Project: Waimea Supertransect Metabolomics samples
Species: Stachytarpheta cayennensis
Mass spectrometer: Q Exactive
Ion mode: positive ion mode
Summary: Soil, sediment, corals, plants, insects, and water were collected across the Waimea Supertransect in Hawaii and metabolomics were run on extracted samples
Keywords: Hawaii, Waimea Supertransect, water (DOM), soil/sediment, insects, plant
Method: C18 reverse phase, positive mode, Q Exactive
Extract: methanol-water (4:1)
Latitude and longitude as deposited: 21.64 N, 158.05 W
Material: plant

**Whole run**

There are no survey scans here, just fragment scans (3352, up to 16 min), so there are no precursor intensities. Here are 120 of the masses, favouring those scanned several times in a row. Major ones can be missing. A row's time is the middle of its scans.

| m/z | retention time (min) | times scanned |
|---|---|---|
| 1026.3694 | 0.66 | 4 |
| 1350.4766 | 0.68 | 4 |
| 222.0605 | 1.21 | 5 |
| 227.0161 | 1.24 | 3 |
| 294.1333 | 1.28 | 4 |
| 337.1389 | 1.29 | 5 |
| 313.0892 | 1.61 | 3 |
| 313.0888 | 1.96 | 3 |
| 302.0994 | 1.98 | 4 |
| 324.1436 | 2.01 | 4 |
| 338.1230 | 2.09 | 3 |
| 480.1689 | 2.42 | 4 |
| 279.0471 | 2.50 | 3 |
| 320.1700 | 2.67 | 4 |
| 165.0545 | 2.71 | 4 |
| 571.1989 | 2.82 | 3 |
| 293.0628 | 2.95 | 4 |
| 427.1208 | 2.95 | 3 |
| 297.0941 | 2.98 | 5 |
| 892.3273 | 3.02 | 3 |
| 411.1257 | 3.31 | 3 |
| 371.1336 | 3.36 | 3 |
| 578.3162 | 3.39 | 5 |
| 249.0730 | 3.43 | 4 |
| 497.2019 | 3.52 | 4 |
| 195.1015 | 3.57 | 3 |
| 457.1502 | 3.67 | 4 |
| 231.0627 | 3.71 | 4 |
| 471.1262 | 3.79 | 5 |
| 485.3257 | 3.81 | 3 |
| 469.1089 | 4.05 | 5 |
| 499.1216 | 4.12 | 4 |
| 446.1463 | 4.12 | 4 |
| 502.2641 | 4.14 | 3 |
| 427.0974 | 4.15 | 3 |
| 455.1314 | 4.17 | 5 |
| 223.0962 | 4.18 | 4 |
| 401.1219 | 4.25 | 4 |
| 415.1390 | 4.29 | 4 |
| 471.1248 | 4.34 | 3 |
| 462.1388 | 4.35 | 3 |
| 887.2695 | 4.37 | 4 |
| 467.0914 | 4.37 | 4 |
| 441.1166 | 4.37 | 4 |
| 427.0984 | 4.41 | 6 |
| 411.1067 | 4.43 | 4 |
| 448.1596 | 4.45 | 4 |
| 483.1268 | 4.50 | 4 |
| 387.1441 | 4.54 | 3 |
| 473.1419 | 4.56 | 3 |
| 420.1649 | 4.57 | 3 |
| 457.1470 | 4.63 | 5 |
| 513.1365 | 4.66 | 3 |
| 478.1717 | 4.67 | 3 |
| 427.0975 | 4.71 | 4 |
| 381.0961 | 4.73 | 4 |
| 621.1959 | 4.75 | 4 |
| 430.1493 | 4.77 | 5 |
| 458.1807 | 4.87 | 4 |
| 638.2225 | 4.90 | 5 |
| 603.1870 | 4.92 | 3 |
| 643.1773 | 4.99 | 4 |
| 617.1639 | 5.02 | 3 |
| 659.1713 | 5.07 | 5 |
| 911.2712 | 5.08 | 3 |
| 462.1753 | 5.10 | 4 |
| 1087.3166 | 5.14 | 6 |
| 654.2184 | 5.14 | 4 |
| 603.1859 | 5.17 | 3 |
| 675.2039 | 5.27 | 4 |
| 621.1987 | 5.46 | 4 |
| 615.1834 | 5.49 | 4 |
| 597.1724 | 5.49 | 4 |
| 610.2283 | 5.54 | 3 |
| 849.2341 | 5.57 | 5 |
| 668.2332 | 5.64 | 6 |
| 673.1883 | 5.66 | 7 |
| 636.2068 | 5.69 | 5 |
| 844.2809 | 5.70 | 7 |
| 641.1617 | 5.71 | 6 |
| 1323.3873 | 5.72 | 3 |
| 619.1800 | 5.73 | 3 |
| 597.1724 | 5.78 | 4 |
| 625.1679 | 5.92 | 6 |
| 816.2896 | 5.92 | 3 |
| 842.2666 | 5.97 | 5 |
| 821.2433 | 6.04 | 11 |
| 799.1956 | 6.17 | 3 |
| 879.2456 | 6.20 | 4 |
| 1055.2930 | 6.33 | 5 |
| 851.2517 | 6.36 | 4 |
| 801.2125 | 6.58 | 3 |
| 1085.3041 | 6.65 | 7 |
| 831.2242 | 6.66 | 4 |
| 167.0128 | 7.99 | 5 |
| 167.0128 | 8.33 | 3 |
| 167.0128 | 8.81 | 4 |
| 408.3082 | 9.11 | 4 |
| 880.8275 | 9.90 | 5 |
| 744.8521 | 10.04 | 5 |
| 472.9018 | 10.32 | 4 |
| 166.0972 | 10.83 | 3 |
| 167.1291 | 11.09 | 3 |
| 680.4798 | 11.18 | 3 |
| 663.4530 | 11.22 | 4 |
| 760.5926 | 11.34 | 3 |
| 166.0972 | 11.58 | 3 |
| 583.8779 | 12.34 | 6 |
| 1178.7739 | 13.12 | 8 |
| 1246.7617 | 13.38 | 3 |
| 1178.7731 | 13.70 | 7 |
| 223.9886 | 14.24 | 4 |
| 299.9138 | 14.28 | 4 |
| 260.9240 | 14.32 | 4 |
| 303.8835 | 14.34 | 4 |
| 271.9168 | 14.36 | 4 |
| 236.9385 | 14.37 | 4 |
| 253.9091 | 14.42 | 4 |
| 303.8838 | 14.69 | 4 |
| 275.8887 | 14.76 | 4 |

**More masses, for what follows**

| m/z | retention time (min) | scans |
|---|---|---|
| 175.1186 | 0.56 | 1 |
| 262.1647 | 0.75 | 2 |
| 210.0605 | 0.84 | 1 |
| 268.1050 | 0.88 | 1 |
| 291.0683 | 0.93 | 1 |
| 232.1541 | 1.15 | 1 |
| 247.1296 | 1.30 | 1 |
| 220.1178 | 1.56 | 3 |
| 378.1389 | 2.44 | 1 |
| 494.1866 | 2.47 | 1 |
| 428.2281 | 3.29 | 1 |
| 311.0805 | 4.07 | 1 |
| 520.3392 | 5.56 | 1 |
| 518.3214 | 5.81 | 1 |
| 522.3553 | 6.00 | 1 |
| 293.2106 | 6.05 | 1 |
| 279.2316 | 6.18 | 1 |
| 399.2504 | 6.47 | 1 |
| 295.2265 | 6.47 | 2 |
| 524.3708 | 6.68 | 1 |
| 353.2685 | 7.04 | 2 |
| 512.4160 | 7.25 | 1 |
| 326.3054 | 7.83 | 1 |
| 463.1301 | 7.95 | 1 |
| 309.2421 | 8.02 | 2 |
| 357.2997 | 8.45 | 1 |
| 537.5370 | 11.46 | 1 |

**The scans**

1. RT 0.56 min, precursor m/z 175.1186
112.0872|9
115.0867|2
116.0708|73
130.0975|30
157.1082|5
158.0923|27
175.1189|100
[M+H]+ of C6H14N4O2, probably Arginine, NC(N)=NCCCC(N)C(=O)O.
Chance of each structure for C6H14N4O2 [M+H]+: 0.87 Arginine, NC(N)=NCCCC(N)C(=O)O; 0.13 other
Fragment ions: 175.1189 precursor; 158.0923 C6H12N3O2+; 157.1082 C6H13N4O+; 130.0975 C5H12N3O+; 116.0708 C5H10NO2+ from *CCCC(N)C(=O)O; 112.0872 C5H10N3+

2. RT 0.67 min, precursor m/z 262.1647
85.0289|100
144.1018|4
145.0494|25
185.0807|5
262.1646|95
Fragments are those of a acylcarnitine. Mass fits CAR 5:0;O, C12H23NO5, as [M+H]+. The places of the oxygens and of any double bond are not determined.
Fragment ions: 262.1646 precursor; 185.0807 C9H13O4+; 145.0494 C6H9O4+; 144.1018 C7H14NO2+; 85.0289 C4H5O2+

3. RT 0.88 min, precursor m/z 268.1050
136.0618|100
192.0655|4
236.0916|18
[M+H]+ of C11H9N9; best candidate, uncertain: Cn1ncc2c(-n3ncc4c(N)ncnc43)ncnc21.
Chance of each structure for C11H9N9 [M+H]+: 0.57 Cn1ncc2c(-n3ncc4c(N)ncnc43)ncnc21; 0.43 other
Fragment ions: 136.0618 C5H6N5+

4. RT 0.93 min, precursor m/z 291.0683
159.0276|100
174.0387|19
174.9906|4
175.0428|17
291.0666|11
[M+Na]+ of C10H12N4O5, probably Inosine, O=c1nc[nH]c2c1ncn2C1OC(CO)C(O)C1O.
Chance of each structure for C10H12N4O5 [M+Na]+: 0.77 Inosine, O=c1nc[nH]c2c1ncn2C1OC(CO)C(O)C1O; 0.04 O=C1N=CN=C2C1C=NN2C1OC(CO)C(O)C1O; 0.19 other
Fragment ions: 159.0276 C5H4N4NaO+

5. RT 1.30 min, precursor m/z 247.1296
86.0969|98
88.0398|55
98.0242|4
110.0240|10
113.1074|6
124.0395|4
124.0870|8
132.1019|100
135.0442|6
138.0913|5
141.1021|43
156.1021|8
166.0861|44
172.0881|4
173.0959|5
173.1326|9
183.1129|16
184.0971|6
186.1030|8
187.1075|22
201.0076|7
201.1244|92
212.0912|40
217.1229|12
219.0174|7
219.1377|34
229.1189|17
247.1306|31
Level 3: C10H18N2O5 | [M+H]+ | aspartylleucine or isomer | CC(C)CC(NC(=O)C(N)CC(=O)O)C(=O)O.
Fragment ions: 247.1306 precursor; 229.1189 C10H17N2O4+; 201.1244 C9H17N2O3+; 187.1075 C8H15N2O3+; 184.0971 C9H14NO3+; 183.1129 C9H15N2O2+; 166.0861 C9H12NO2+; 156.1021 C8H14NO2+; 141.1021 C7H13N2O+; 132.1019 C6H14NO2+; 124.0395 C6H6NO2+; 113.1074 C6H13N2+; 110.0240 C5H4NO2+; 98.0242 C4H4NO2+; 88.0398 C3H6NO2+; 86.0969 C5H12N+

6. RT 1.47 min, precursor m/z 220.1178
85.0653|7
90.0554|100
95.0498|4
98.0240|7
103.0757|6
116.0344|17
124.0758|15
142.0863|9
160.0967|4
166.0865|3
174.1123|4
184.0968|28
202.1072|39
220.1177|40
C9H17NO5, seen as [M+H]+. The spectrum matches pantothenic acid, OC(C(=O)NCCC(=O)O)C(C)(C)CO (MSI level 2). Stereochemistry is not determined.
Fragment ions: 220.1177 precursor; 202.1072 C9H16NO4+; 184.0968 C9H14NO3+; 174.1123 C8H16NO3+; 166.0865 C9H12NO2+; 160.0967 C7H14NO3+ from *CNC(=O)C(O)C(C)(C)CO; 142.0863 C7H12NO2+; 124.0758 C7H10NO+; 116.0344 C4H6NO3+ from *C(=O)NCCC(=O)O; 103.0757 C5H11O2+ from *C(O)C(C)(C)CO; 98.0240 C4H4NO2+; 95.0498 C6H7O+; 90.0554 C3H8NO2+; 85.0653 C5H9O+

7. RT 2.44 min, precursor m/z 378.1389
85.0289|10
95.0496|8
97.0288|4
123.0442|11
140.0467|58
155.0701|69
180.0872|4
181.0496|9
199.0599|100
[M+NH4]+ of C15H20O10: Glucosyringic acid, COc1cc(C(=O)O)cc(OC)c1OC1OC(CO)C(O)C(O)C1O, or an isomer much like it.
Chance of each structure for C15H20O10 [M+NH4]+: 0.40 Glucosyringic acid, COc1cc(C(=O)O)cc(OC)c1OC1OC(CO)C(O)C(O)C1O; 0.12 Benzoic acid + 1O, 2MeO, O-Hex, COc1cc(C(=O)OC2OC(CO)C(O)C(O)C2O)cc(OC)c1O; 0.48 other
Fragment ions: 199.0599 C9H11O5+; 181.0496 C9H9O4+; 180.0872 C6H14NO5+; 155.0701 C8H11O3+; 140.0467 C7H8O3+•; 123.0442 C7H7O2+; 95.0496 C6H7O+; 85.0289 C4H5O2+

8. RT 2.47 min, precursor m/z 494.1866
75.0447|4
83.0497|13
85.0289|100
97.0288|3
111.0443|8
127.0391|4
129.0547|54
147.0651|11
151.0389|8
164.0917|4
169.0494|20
Tentatively COc1cc(C(=O)O)ccc1OC1OC(CO)C(O)C(O)C1OC1OC(C)C(O)C(O)C1O or a related isomer (C20H28O13, [M+NH4]+). Likely class: Tannins.
Fragment ions: 169.0494 C8H9O4+; 151.0389 C8H7O3+; 147.0651 C6H11O4+; 129.0547 C6H9O3+; 111.0443 C6H7O2+; 85.0289 C4H5O2+; 83.0497 C5H7O+

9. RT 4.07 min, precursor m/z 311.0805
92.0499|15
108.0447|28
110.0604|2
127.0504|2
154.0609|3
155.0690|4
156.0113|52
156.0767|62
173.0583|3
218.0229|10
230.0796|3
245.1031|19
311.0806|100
[M+H]+, C12H14N4O4S, COc1cc(NS(=O)(=O)c2ccc(N)cc2)nc(OC)n1, Sulfadimethoxine [level 2].
Fragment ions: 311.0806 precursor; 245.1031 C12H13N4O2+; 218.0229 C6H8N3O4S+ from *S(=O)(=O)Nc1cc(OC)nc(OC)n1; 156.0767 C6H10N3O2+ from *Nc1cc(OC)nc(OC)n1; 156.0113 C6H6NO2S+ from *S(=O)(=O)c1ccc(N)cc1; 154.0609 C6H8N3O2+ from *Nc1cc(OC)nc(OC)n1; 127.0504 C5H7N2O2+; 110.0604 C6H8NO+; 108.0447 C6H6NO+; 92.0499 C6H6N+ from *c1ccc(N)cc1

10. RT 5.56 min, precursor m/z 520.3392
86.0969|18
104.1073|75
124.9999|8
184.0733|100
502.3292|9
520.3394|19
Fragments are those of a lysophosphatidylcholine. Mass fits LPC 18:2, C26H50NO7P, as [M+H]+.
Fragment ions: 520.3394 precursor; 502.3292 C26H49NO6P+; 184.0733 C5H15NO4P+; 124.9999 C2H6O4P+; 104.1073 C5H14NO+; 86.0969 C5H12N+

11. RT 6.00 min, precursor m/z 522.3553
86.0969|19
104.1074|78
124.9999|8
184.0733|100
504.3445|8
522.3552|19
Lipid: LPC 18:1 (C26H52NO7P, [M+H]+). The chain is known only by its carbons and double bonds.
Fragment ions: 522.3552 precursor; 504.3445 C26H51NO6P+; 184.0733 C5H15NO4P+; 124.9999 C2H6O4P+; 104.1074 C5H14NO+; 86.0969 C5H12N+

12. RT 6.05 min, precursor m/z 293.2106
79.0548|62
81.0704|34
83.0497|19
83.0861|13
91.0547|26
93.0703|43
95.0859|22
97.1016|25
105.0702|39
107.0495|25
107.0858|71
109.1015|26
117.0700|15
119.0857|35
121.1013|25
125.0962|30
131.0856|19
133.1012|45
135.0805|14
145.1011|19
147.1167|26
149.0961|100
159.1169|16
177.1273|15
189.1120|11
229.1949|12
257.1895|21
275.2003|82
A weak lead: FA 18:4;O, C18H28O3, [M+H]+.
Fragment ions: 275.2003 C18H27O2+; 229.1949 C17H25+; 177.1273 C12H17O+; 159.1169 C12H15+; 149.0961 C10H13O+; 147.1167 C11H15+; 145.1011 C11H13+; 135.0805 C9H11O+; 133.1012 C10H13+; 131.0856 C10H11+; 125.0962 C8H13O+; 121.1013 C9H13+; 119.0857 C9H11+; 117.0700 C9H9+; 109.1015 C8H13+; 107.0858 C8H11+; 107.0495 C7H7O+; 105.0702 C8H9+; 97.1016 C7H13+; 95.0859 C7H11+; 93.0703 C7H9+; 91.0547 C7H7+; 83.0861 C6H11+; 83.0497 C5H7O+; 81.0704 C6H9+; 79.0548 C6H7+

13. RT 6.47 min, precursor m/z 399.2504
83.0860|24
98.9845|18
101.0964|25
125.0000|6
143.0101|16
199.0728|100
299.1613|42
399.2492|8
[M+H]+, C18H39O7P, C(CC)COCCOP(=O)(OCCOCCCC)OCCOCCCC, Tri(butoxyethyl)phosphate [level 2].
Fragment ions: 399.2492 precursor; 199.0728 C6H16O5P+; 143.0101 C2H8O5P+; 125.0000 C2H6O4P+; 101.0964 C6H13O+ from *CCOCCCC; 98.9845 H4O4P+; 83.0860 C6H11+

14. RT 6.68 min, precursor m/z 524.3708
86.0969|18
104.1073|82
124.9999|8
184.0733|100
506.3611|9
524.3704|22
Level 3: LPC 18:0 | C26H54NO7P | [M+H]+. Branching and the place of the chain on the backbone are not determined.
Fragment ions: 524.3704 precursor; 506.3611 C26H53NO6P+; 184.0733 C5H15NO4P+; 124.9999 C2H6O4P+; 104.1073 C5H14NO+; 86.0969 C5H12N+

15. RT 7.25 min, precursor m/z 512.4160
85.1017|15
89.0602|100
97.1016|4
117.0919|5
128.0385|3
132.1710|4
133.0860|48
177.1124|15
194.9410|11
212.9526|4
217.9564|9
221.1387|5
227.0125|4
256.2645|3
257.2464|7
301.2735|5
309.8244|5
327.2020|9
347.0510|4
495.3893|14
Tentatively Dodecylheptaglycol, CCCCCCCCCCCCOCCOCCOCCOCCOCCOCCOCCO or a related isomer (C26H54O8, [M+NH4]+).
Fragment ions: 495.3893 C26H55O8+; 327.2020 C14H31O8+; 221.1387 C10H21O5+; 177.1124 C8H17O4+; 133.0860 C6H13O3+; 117.0919 C6H13O2+; 97.1016 C7H13+; 89.0602 C4H9O2+; 85.1017 C6H13+

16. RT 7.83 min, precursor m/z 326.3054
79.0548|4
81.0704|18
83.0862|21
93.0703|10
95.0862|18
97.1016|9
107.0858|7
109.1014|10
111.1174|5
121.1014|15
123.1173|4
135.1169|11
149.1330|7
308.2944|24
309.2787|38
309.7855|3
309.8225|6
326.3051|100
A weak lead: NAE 18:1, C20H39NO2, [M+H]+.
Fragment ions: 326.3051 precursor; 309.2787 C20H37O2+; 308.2944 C20H38NO+; 149.1330 C11H17+; 135.1169 C10H15+; 123.1173 C9H15+; 121.1014 C9H13+; 111.1174 C8H15+; 109.1014 C8H13+; 107.0858 C8H11+; 97.1016 C7H13+; 95.0862 C7H11+; 93.0703 C7H9+; 83.0862 C6H11+; 81.0704 C6H9+; 79.0548 C6H7+

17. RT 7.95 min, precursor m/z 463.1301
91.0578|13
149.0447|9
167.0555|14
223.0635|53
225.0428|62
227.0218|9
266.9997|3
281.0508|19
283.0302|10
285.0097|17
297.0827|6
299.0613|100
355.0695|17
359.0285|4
C23H25F3N2O5S, [M+H-2H2O]+, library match (level 2). SMILES CC1CN(c2ccc(OC(F)(F)F)cc2)CC(C)N1S(=O)(=O)c1cccc2c1CC(C(=O)O)C2.
Fragment ions: 355.0695 C19H10F3N2O2+; 299.0613 C16H13NO3S+•; 297.0827 C20H10FN2+; 283.0302 C15H9NO3S+•; 281.0508 C16H11NO2S+•; 91.0578 C4H11S+

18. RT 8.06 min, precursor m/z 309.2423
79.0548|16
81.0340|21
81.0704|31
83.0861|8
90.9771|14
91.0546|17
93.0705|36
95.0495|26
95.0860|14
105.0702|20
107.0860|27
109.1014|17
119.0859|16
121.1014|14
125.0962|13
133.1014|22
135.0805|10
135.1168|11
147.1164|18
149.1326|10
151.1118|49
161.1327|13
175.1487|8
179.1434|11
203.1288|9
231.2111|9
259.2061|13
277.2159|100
Probably FA 18:3;O methyl ester, C19H32O3, as [M+H]+.
Fragment ions: 277.2159 C18H29O2+; 259.2061 C18H27O+; 231.2111 C17H27+; 179.1434 C12H19O+; 175.1487 C13H19+; 161.1327 C12H17+; 151.1118 C10H15O+; 149.1326 C11H17+; 147.1164 C11H15+; 135.1168 C10H15+; 135.0805 C9H11O+; 133.1014 C10H13+; 125.0962 C8H13O+; 121.1014 C9H13+; 119.0859 C9H11+; 109.1014 C8H13+; 107.0860 C8H11+; 105.0702 C8H9+; 95.0860 C7H11+; 95.0495 C6H7O+; 93.0705 C7H9+; 91.0546 C7H7+; 83.0861 C6H11+; 81.0704 C6H9+; 81.0340 C5H5O+; 79.0548 C6H7+

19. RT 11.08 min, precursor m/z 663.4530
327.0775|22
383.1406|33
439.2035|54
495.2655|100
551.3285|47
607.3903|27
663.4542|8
[M+H]+, C42H63O4P, CC(C)(C)c1ccc(OP(=O)(Oc2ccc(C(C)(C)C)cc2C(C)(C)C)Oc2ccc(C(C)(C)C)cc2C(C)(C)C)c(C(C)(C)C)c1, Tris(2,4-di-tert-butylphenyl)phosphate [level 2] Regioisomers cannot be ruled out by MS2.
Fragment ions: 663.4542 precursor; 607.3903 C38H56O4P+; 551.3285 C34H48O4P+; 495.2655 C30H40O4P+; 439.2035 C26H32O4P+; 383.1406 C22H24O4P+

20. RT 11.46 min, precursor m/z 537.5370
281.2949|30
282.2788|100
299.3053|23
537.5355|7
Likely N-[2-(hexadecanoylamino)ethyl]hexadecanamide, CCCCCCCCCCCCCCCC(=O)NCCNC(=O)CCCCCCCCCCCCCCC or a close isomer (C34H68N2O2, [M+H]+).
Fragment ions: 537.5355 precursor; 299.3053 C18H39N2O+; 282.2788 C18H36NO+; 281.2949 C18H37N2+

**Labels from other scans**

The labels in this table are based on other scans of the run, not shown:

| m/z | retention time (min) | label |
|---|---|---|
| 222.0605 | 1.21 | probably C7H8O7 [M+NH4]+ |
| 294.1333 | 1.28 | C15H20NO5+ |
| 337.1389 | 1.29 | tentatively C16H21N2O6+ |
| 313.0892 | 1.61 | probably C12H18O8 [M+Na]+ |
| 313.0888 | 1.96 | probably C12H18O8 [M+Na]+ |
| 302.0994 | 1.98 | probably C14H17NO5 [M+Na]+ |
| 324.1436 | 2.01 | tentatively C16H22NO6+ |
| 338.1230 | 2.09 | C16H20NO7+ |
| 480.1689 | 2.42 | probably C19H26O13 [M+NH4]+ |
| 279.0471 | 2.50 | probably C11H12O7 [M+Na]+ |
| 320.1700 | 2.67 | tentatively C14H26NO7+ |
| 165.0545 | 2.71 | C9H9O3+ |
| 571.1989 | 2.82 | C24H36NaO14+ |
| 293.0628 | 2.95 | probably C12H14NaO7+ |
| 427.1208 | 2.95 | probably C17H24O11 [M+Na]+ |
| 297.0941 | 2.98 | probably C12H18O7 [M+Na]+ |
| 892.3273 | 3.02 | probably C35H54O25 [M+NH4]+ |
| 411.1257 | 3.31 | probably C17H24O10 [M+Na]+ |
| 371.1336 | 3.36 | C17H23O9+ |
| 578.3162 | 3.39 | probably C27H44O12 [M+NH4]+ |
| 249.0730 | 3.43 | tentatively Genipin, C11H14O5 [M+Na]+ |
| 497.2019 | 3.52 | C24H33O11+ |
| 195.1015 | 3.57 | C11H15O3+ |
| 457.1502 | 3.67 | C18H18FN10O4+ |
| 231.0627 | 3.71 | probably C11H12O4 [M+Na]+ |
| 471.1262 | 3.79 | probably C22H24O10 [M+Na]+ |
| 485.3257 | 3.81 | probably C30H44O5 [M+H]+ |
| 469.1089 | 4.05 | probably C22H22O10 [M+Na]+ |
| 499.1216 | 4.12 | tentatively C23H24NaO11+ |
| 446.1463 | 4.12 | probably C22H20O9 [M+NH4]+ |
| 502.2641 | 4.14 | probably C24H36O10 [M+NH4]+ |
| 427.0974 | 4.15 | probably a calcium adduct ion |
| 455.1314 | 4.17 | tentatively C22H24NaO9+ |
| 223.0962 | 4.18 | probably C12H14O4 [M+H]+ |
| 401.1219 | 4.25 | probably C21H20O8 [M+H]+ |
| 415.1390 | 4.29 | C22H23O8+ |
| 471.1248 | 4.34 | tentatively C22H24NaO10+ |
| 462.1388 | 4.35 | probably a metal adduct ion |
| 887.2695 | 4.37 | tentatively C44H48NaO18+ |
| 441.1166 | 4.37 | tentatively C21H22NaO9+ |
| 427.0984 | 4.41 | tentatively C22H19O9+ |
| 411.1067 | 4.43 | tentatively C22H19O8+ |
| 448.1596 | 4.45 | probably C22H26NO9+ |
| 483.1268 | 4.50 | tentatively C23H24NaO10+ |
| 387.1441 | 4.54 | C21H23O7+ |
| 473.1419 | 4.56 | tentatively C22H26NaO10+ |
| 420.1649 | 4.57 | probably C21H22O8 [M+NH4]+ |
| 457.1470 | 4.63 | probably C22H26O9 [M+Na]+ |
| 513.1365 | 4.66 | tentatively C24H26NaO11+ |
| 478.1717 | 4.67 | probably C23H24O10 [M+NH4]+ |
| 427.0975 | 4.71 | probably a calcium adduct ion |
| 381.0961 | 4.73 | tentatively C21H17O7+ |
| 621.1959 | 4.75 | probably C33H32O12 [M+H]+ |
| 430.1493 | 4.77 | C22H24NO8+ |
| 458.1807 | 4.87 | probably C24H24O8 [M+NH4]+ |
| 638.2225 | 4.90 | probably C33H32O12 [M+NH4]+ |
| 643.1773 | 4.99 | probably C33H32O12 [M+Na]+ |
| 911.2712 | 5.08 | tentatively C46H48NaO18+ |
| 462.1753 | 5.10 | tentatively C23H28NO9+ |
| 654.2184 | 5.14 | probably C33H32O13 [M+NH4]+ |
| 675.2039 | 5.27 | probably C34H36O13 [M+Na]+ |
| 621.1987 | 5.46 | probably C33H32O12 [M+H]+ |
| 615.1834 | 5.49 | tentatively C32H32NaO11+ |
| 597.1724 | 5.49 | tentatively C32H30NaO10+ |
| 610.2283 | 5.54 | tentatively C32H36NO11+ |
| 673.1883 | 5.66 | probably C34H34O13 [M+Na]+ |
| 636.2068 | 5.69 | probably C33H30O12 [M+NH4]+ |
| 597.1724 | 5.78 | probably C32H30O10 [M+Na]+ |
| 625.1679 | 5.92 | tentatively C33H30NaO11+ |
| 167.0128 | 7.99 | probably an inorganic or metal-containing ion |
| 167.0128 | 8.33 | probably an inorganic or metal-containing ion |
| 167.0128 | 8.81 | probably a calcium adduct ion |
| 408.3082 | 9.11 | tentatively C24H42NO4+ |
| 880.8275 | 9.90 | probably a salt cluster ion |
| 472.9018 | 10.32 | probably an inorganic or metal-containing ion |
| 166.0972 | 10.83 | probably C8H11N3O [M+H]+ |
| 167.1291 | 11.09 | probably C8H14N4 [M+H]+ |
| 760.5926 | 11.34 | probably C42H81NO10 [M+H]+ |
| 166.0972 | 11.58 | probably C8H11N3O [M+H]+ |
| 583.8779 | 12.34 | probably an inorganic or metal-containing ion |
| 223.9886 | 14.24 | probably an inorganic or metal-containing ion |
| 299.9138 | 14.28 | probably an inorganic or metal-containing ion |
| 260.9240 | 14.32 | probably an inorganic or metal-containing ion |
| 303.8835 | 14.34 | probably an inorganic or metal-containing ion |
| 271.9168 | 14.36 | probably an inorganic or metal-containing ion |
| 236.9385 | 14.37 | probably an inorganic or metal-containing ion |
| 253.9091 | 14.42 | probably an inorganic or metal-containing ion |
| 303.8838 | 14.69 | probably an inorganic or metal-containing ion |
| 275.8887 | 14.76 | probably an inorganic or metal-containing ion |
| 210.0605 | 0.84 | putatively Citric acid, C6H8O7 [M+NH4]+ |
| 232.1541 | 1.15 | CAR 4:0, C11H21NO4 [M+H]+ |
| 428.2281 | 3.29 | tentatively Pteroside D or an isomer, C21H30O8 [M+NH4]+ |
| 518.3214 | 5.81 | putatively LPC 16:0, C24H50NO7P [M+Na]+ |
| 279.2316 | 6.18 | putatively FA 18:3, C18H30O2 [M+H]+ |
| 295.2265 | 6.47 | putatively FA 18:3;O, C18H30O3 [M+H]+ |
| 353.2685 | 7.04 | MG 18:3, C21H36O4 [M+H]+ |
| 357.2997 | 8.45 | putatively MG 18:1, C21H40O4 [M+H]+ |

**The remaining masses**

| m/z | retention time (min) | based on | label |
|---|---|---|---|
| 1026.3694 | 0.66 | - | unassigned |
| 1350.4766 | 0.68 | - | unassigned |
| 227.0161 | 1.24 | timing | probably [M+Na]+ of the molecule that gives 222.0605 (C7H8O7) |
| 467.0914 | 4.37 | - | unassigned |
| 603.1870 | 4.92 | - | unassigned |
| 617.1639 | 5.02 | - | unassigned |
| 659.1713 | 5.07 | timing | probably [M+Na]+ of the molecule that gives 654.2184 (C33H32O13) |
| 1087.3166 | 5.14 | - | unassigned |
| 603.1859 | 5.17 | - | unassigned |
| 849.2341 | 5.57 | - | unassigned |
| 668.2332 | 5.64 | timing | probably [M+NH4]+ of the molecule that gives 673.1883 (C34H34O13) |
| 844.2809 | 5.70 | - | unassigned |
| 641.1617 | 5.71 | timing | probably [M+Na]+ of the molecule that gives 636.2068 (C33H30O12) |
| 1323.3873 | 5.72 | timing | probably [2M+Na]+ of the molecule that gives 673.1883 (C34H34O13) |
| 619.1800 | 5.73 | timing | probably [M+H]+ of the molecule that gives 636.2068 (C33H30O12) |
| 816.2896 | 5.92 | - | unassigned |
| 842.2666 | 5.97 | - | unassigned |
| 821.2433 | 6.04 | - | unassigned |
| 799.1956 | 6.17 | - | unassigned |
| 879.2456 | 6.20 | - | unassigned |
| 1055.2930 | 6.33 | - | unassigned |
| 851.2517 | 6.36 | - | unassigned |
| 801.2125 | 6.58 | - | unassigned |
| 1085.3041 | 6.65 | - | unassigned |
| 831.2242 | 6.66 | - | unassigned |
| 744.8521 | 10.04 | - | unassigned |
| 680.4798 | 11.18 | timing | probably [M+NH4]+ of the molecule that gives 663.4530 (putatively Tris(2,4-di-tert-butylphenyl)phosphate), usually a lab contaminant |
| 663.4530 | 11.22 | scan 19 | putatively Tris(2,4-di-tert-butylphenyl)phosphate, C42H63O4P [M+H]+, usually a lab contaminant |
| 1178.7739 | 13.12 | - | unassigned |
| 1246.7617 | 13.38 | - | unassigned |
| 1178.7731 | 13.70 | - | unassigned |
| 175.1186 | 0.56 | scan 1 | likely Arginine, C6H14N4O2 [M+H]+ |
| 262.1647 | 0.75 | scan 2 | CAR 5:0;O, C12H23NO5 [M+H]+ |
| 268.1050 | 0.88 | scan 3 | tentatively Cn1ncc2c(-n3ncc4c(N)ncnc43)ncnc21, C11H9N9 [M+H]+ |
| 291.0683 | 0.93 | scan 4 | likely Inosine, C10H12N4O5 [M+Na]+ |
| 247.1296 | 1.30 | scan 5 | tentatively aspartylleucine or an isomer, C10H18N2O5 [M+H]+ |
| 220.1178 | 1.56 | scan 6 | putatively pantothenic acid, C9H17NO5 [M+H]+ |
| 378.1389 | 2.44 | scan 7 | Glucosyringic acid or an isomer, C15H20O10 [M+NH4]+ |
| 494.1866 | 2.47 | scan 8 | tentatively COc1cc(C(=O)O)ccc1OC1OC(CO)C(O)C(O)C1OC1OC(C)C(O)C(O)C1O or an isomer, C20H28O13 [M+NH4]+ |
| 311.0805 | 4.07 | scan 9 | putatively Sulfadimethoxine, C12H14N4O4S [M+H]+, often an added standard |
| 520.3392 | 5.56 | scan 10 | LPC 18:2, C26H50NO7P [M+H]+ |
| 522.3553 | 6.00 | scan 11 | LPC 18:1, C26H52NO7P [M+H]+ |
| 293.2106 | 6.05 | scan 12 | tentatively FA 18:4;O, C18H28O3 [M+H]+ |
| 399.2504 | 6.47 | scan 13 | putatively Tri(butoxyethyl)phosphate, C18H39O7P [M+H]+, usually a lab contaminant |
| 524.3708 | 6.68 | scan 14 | LPC 18:0, C26H54NO7P [M+H]+ |
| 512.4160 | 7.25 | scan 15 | tentatively Dodecylheptaglycol or an isomer, C26H54O8 [M+NH4]+, usually a lab contaminant |
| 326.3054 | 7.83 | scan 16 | tentatively NAE 18:1, C20H39NO2 [M+H]+ |
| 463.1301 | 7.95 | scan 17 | putatively CC1CN(c2ccc(OC(F)(F)F)cc2)CC(C)N1S(=O)(=O)c1cccc2c1CC(C(=O)O)C2, C23H25F3N2O5S [M+H-2H2O]+ |
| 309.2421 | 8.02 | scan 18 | likely FA 18:3;O methyl ester, C19H32O3 [M+H]+ |
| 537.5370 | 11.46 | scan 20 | likely N-[2-(hexadecanoylamino)ethyl]hexadecanamide or an isomer, C34H68N2O2 [M+H]+, usually a lab contaminant |

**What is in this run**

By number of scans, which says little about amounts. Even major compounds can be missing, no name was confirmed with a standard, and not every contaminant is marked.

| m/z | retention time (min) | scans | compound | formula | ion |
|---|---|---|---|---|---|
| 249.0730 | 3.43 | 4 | tentatively Genipin | C11H14O5 | [M+Na]+ |
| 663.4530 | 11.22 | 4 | putatively Tris(2,4-di-tert-butylphenyl)phosphate, usually a lab contaminant | C42H63O4P | [M+H]+ |
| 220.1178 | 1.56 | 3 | putatively pantothenic acid | C9H17NO5 | [M+H]+ |
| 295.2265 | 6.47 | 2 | putatively FA 18:3;O | C18H30O3 | [M+H]+ |
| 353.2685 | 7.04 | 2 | MG 18:3 | C21H36O4 | [M+H]+ |
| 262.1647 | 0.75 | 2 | CAR 5:0;O | C12H23NO5 | [M+H]+ |
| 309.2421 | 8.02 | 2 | likely FA 18:3;O methyl ester | C19H32O3 | [M+H]+ |
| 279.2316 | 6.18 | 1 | putatively FA 18:3 | C18H30O2 | [M+H]+ |
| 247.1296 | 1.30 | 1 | tentatively aspartylleucine or an isomer | C10H18N2O5 | [M+H]+ |
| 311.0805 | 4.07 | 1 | putatively Sulfadimethoxine, often an added standard | C12H14N4O4S | [M+H]+ |
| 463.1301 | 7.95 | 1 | putatively CC1CN(c2ccc(OC(F)(F)F)cc2)CC(C)N1S(=O)(=O)c1cccc2c1CC(C(=O)O)C2 | C23H25F3N2O5S | [M+H-2H2O]+ |
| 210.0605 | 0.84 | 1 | putatively Citric acid | C6H8O7 | [M+NH4]+ |
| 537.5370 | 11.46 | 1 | likely N-[2-(hexadecanoylamino)ethyl]hexadecanamide or an isomer, usually a lab contaminant | C34H68N2O2 | [M+H]+ |
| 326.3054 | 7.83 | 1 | tentatively NAE 18:1 | C20H39NO2 | [M+H]+ |
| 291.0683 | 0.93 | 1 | likely Inosine | C10H12N4O5 | [M+Na]+ |
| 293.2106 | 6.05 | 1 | tentatively FA 18:4;O | C18H28O3 | [M+H]+ |
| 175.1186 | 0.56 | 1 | likely Arginine | C6H14N4O2 | [M+H]+ |
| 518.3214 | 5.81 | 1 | putatively LPC 16:0 | C24H50NO7P | [M+Na]+ |
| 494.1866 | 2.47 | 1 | tentatively COc1cc(C(=O)O)ccc1OC1OC(CO)C(O)C(O)C1OC1OC(C)C(O)C(O)C1O or an isomer | C20H28O13 | [M+NH4]+ |
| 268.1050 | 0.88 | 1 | tentatively Cn1ncc2c(-n3ncc4c(N)ncnc43)ncnc21 | C11H9N9 | [M+H]+ |
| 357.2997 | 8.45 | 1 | putatively MG 18:1 | C21H40O4 | [M+H]+ |
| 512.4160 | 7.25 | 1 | tentatively Dodecylheptaglycol or an isomer, usually a lab contaminant | C26H54O8 | [M+NH4]+ |
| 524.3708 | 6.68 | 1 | LPC 18:0 | C26H54NO7P | [M+H]+ |
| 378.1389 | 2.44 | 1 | Glucosyringic acid or an isomer | C15H20O10 | [M+NH4]+ |
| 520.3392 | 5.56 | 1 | LPC 18:2 | C26H50NO7P | [M+H]+ |
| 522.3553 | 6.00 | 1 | LPC 18:1 | C26H52NO7P | [M+H]+ |
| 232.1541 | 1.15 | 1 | CAR 4:0 | C11H21NO4 | [M+H]+ |
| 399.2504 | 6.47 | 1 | putatively Tri(butoxyethyl)phosphate, usually a lab contaminant | C18H39O7P | [M+H]+ |
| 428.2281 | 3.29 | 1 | tentatively Pteroside D or an isomer | C21H30O8 | [M+NH4]+ |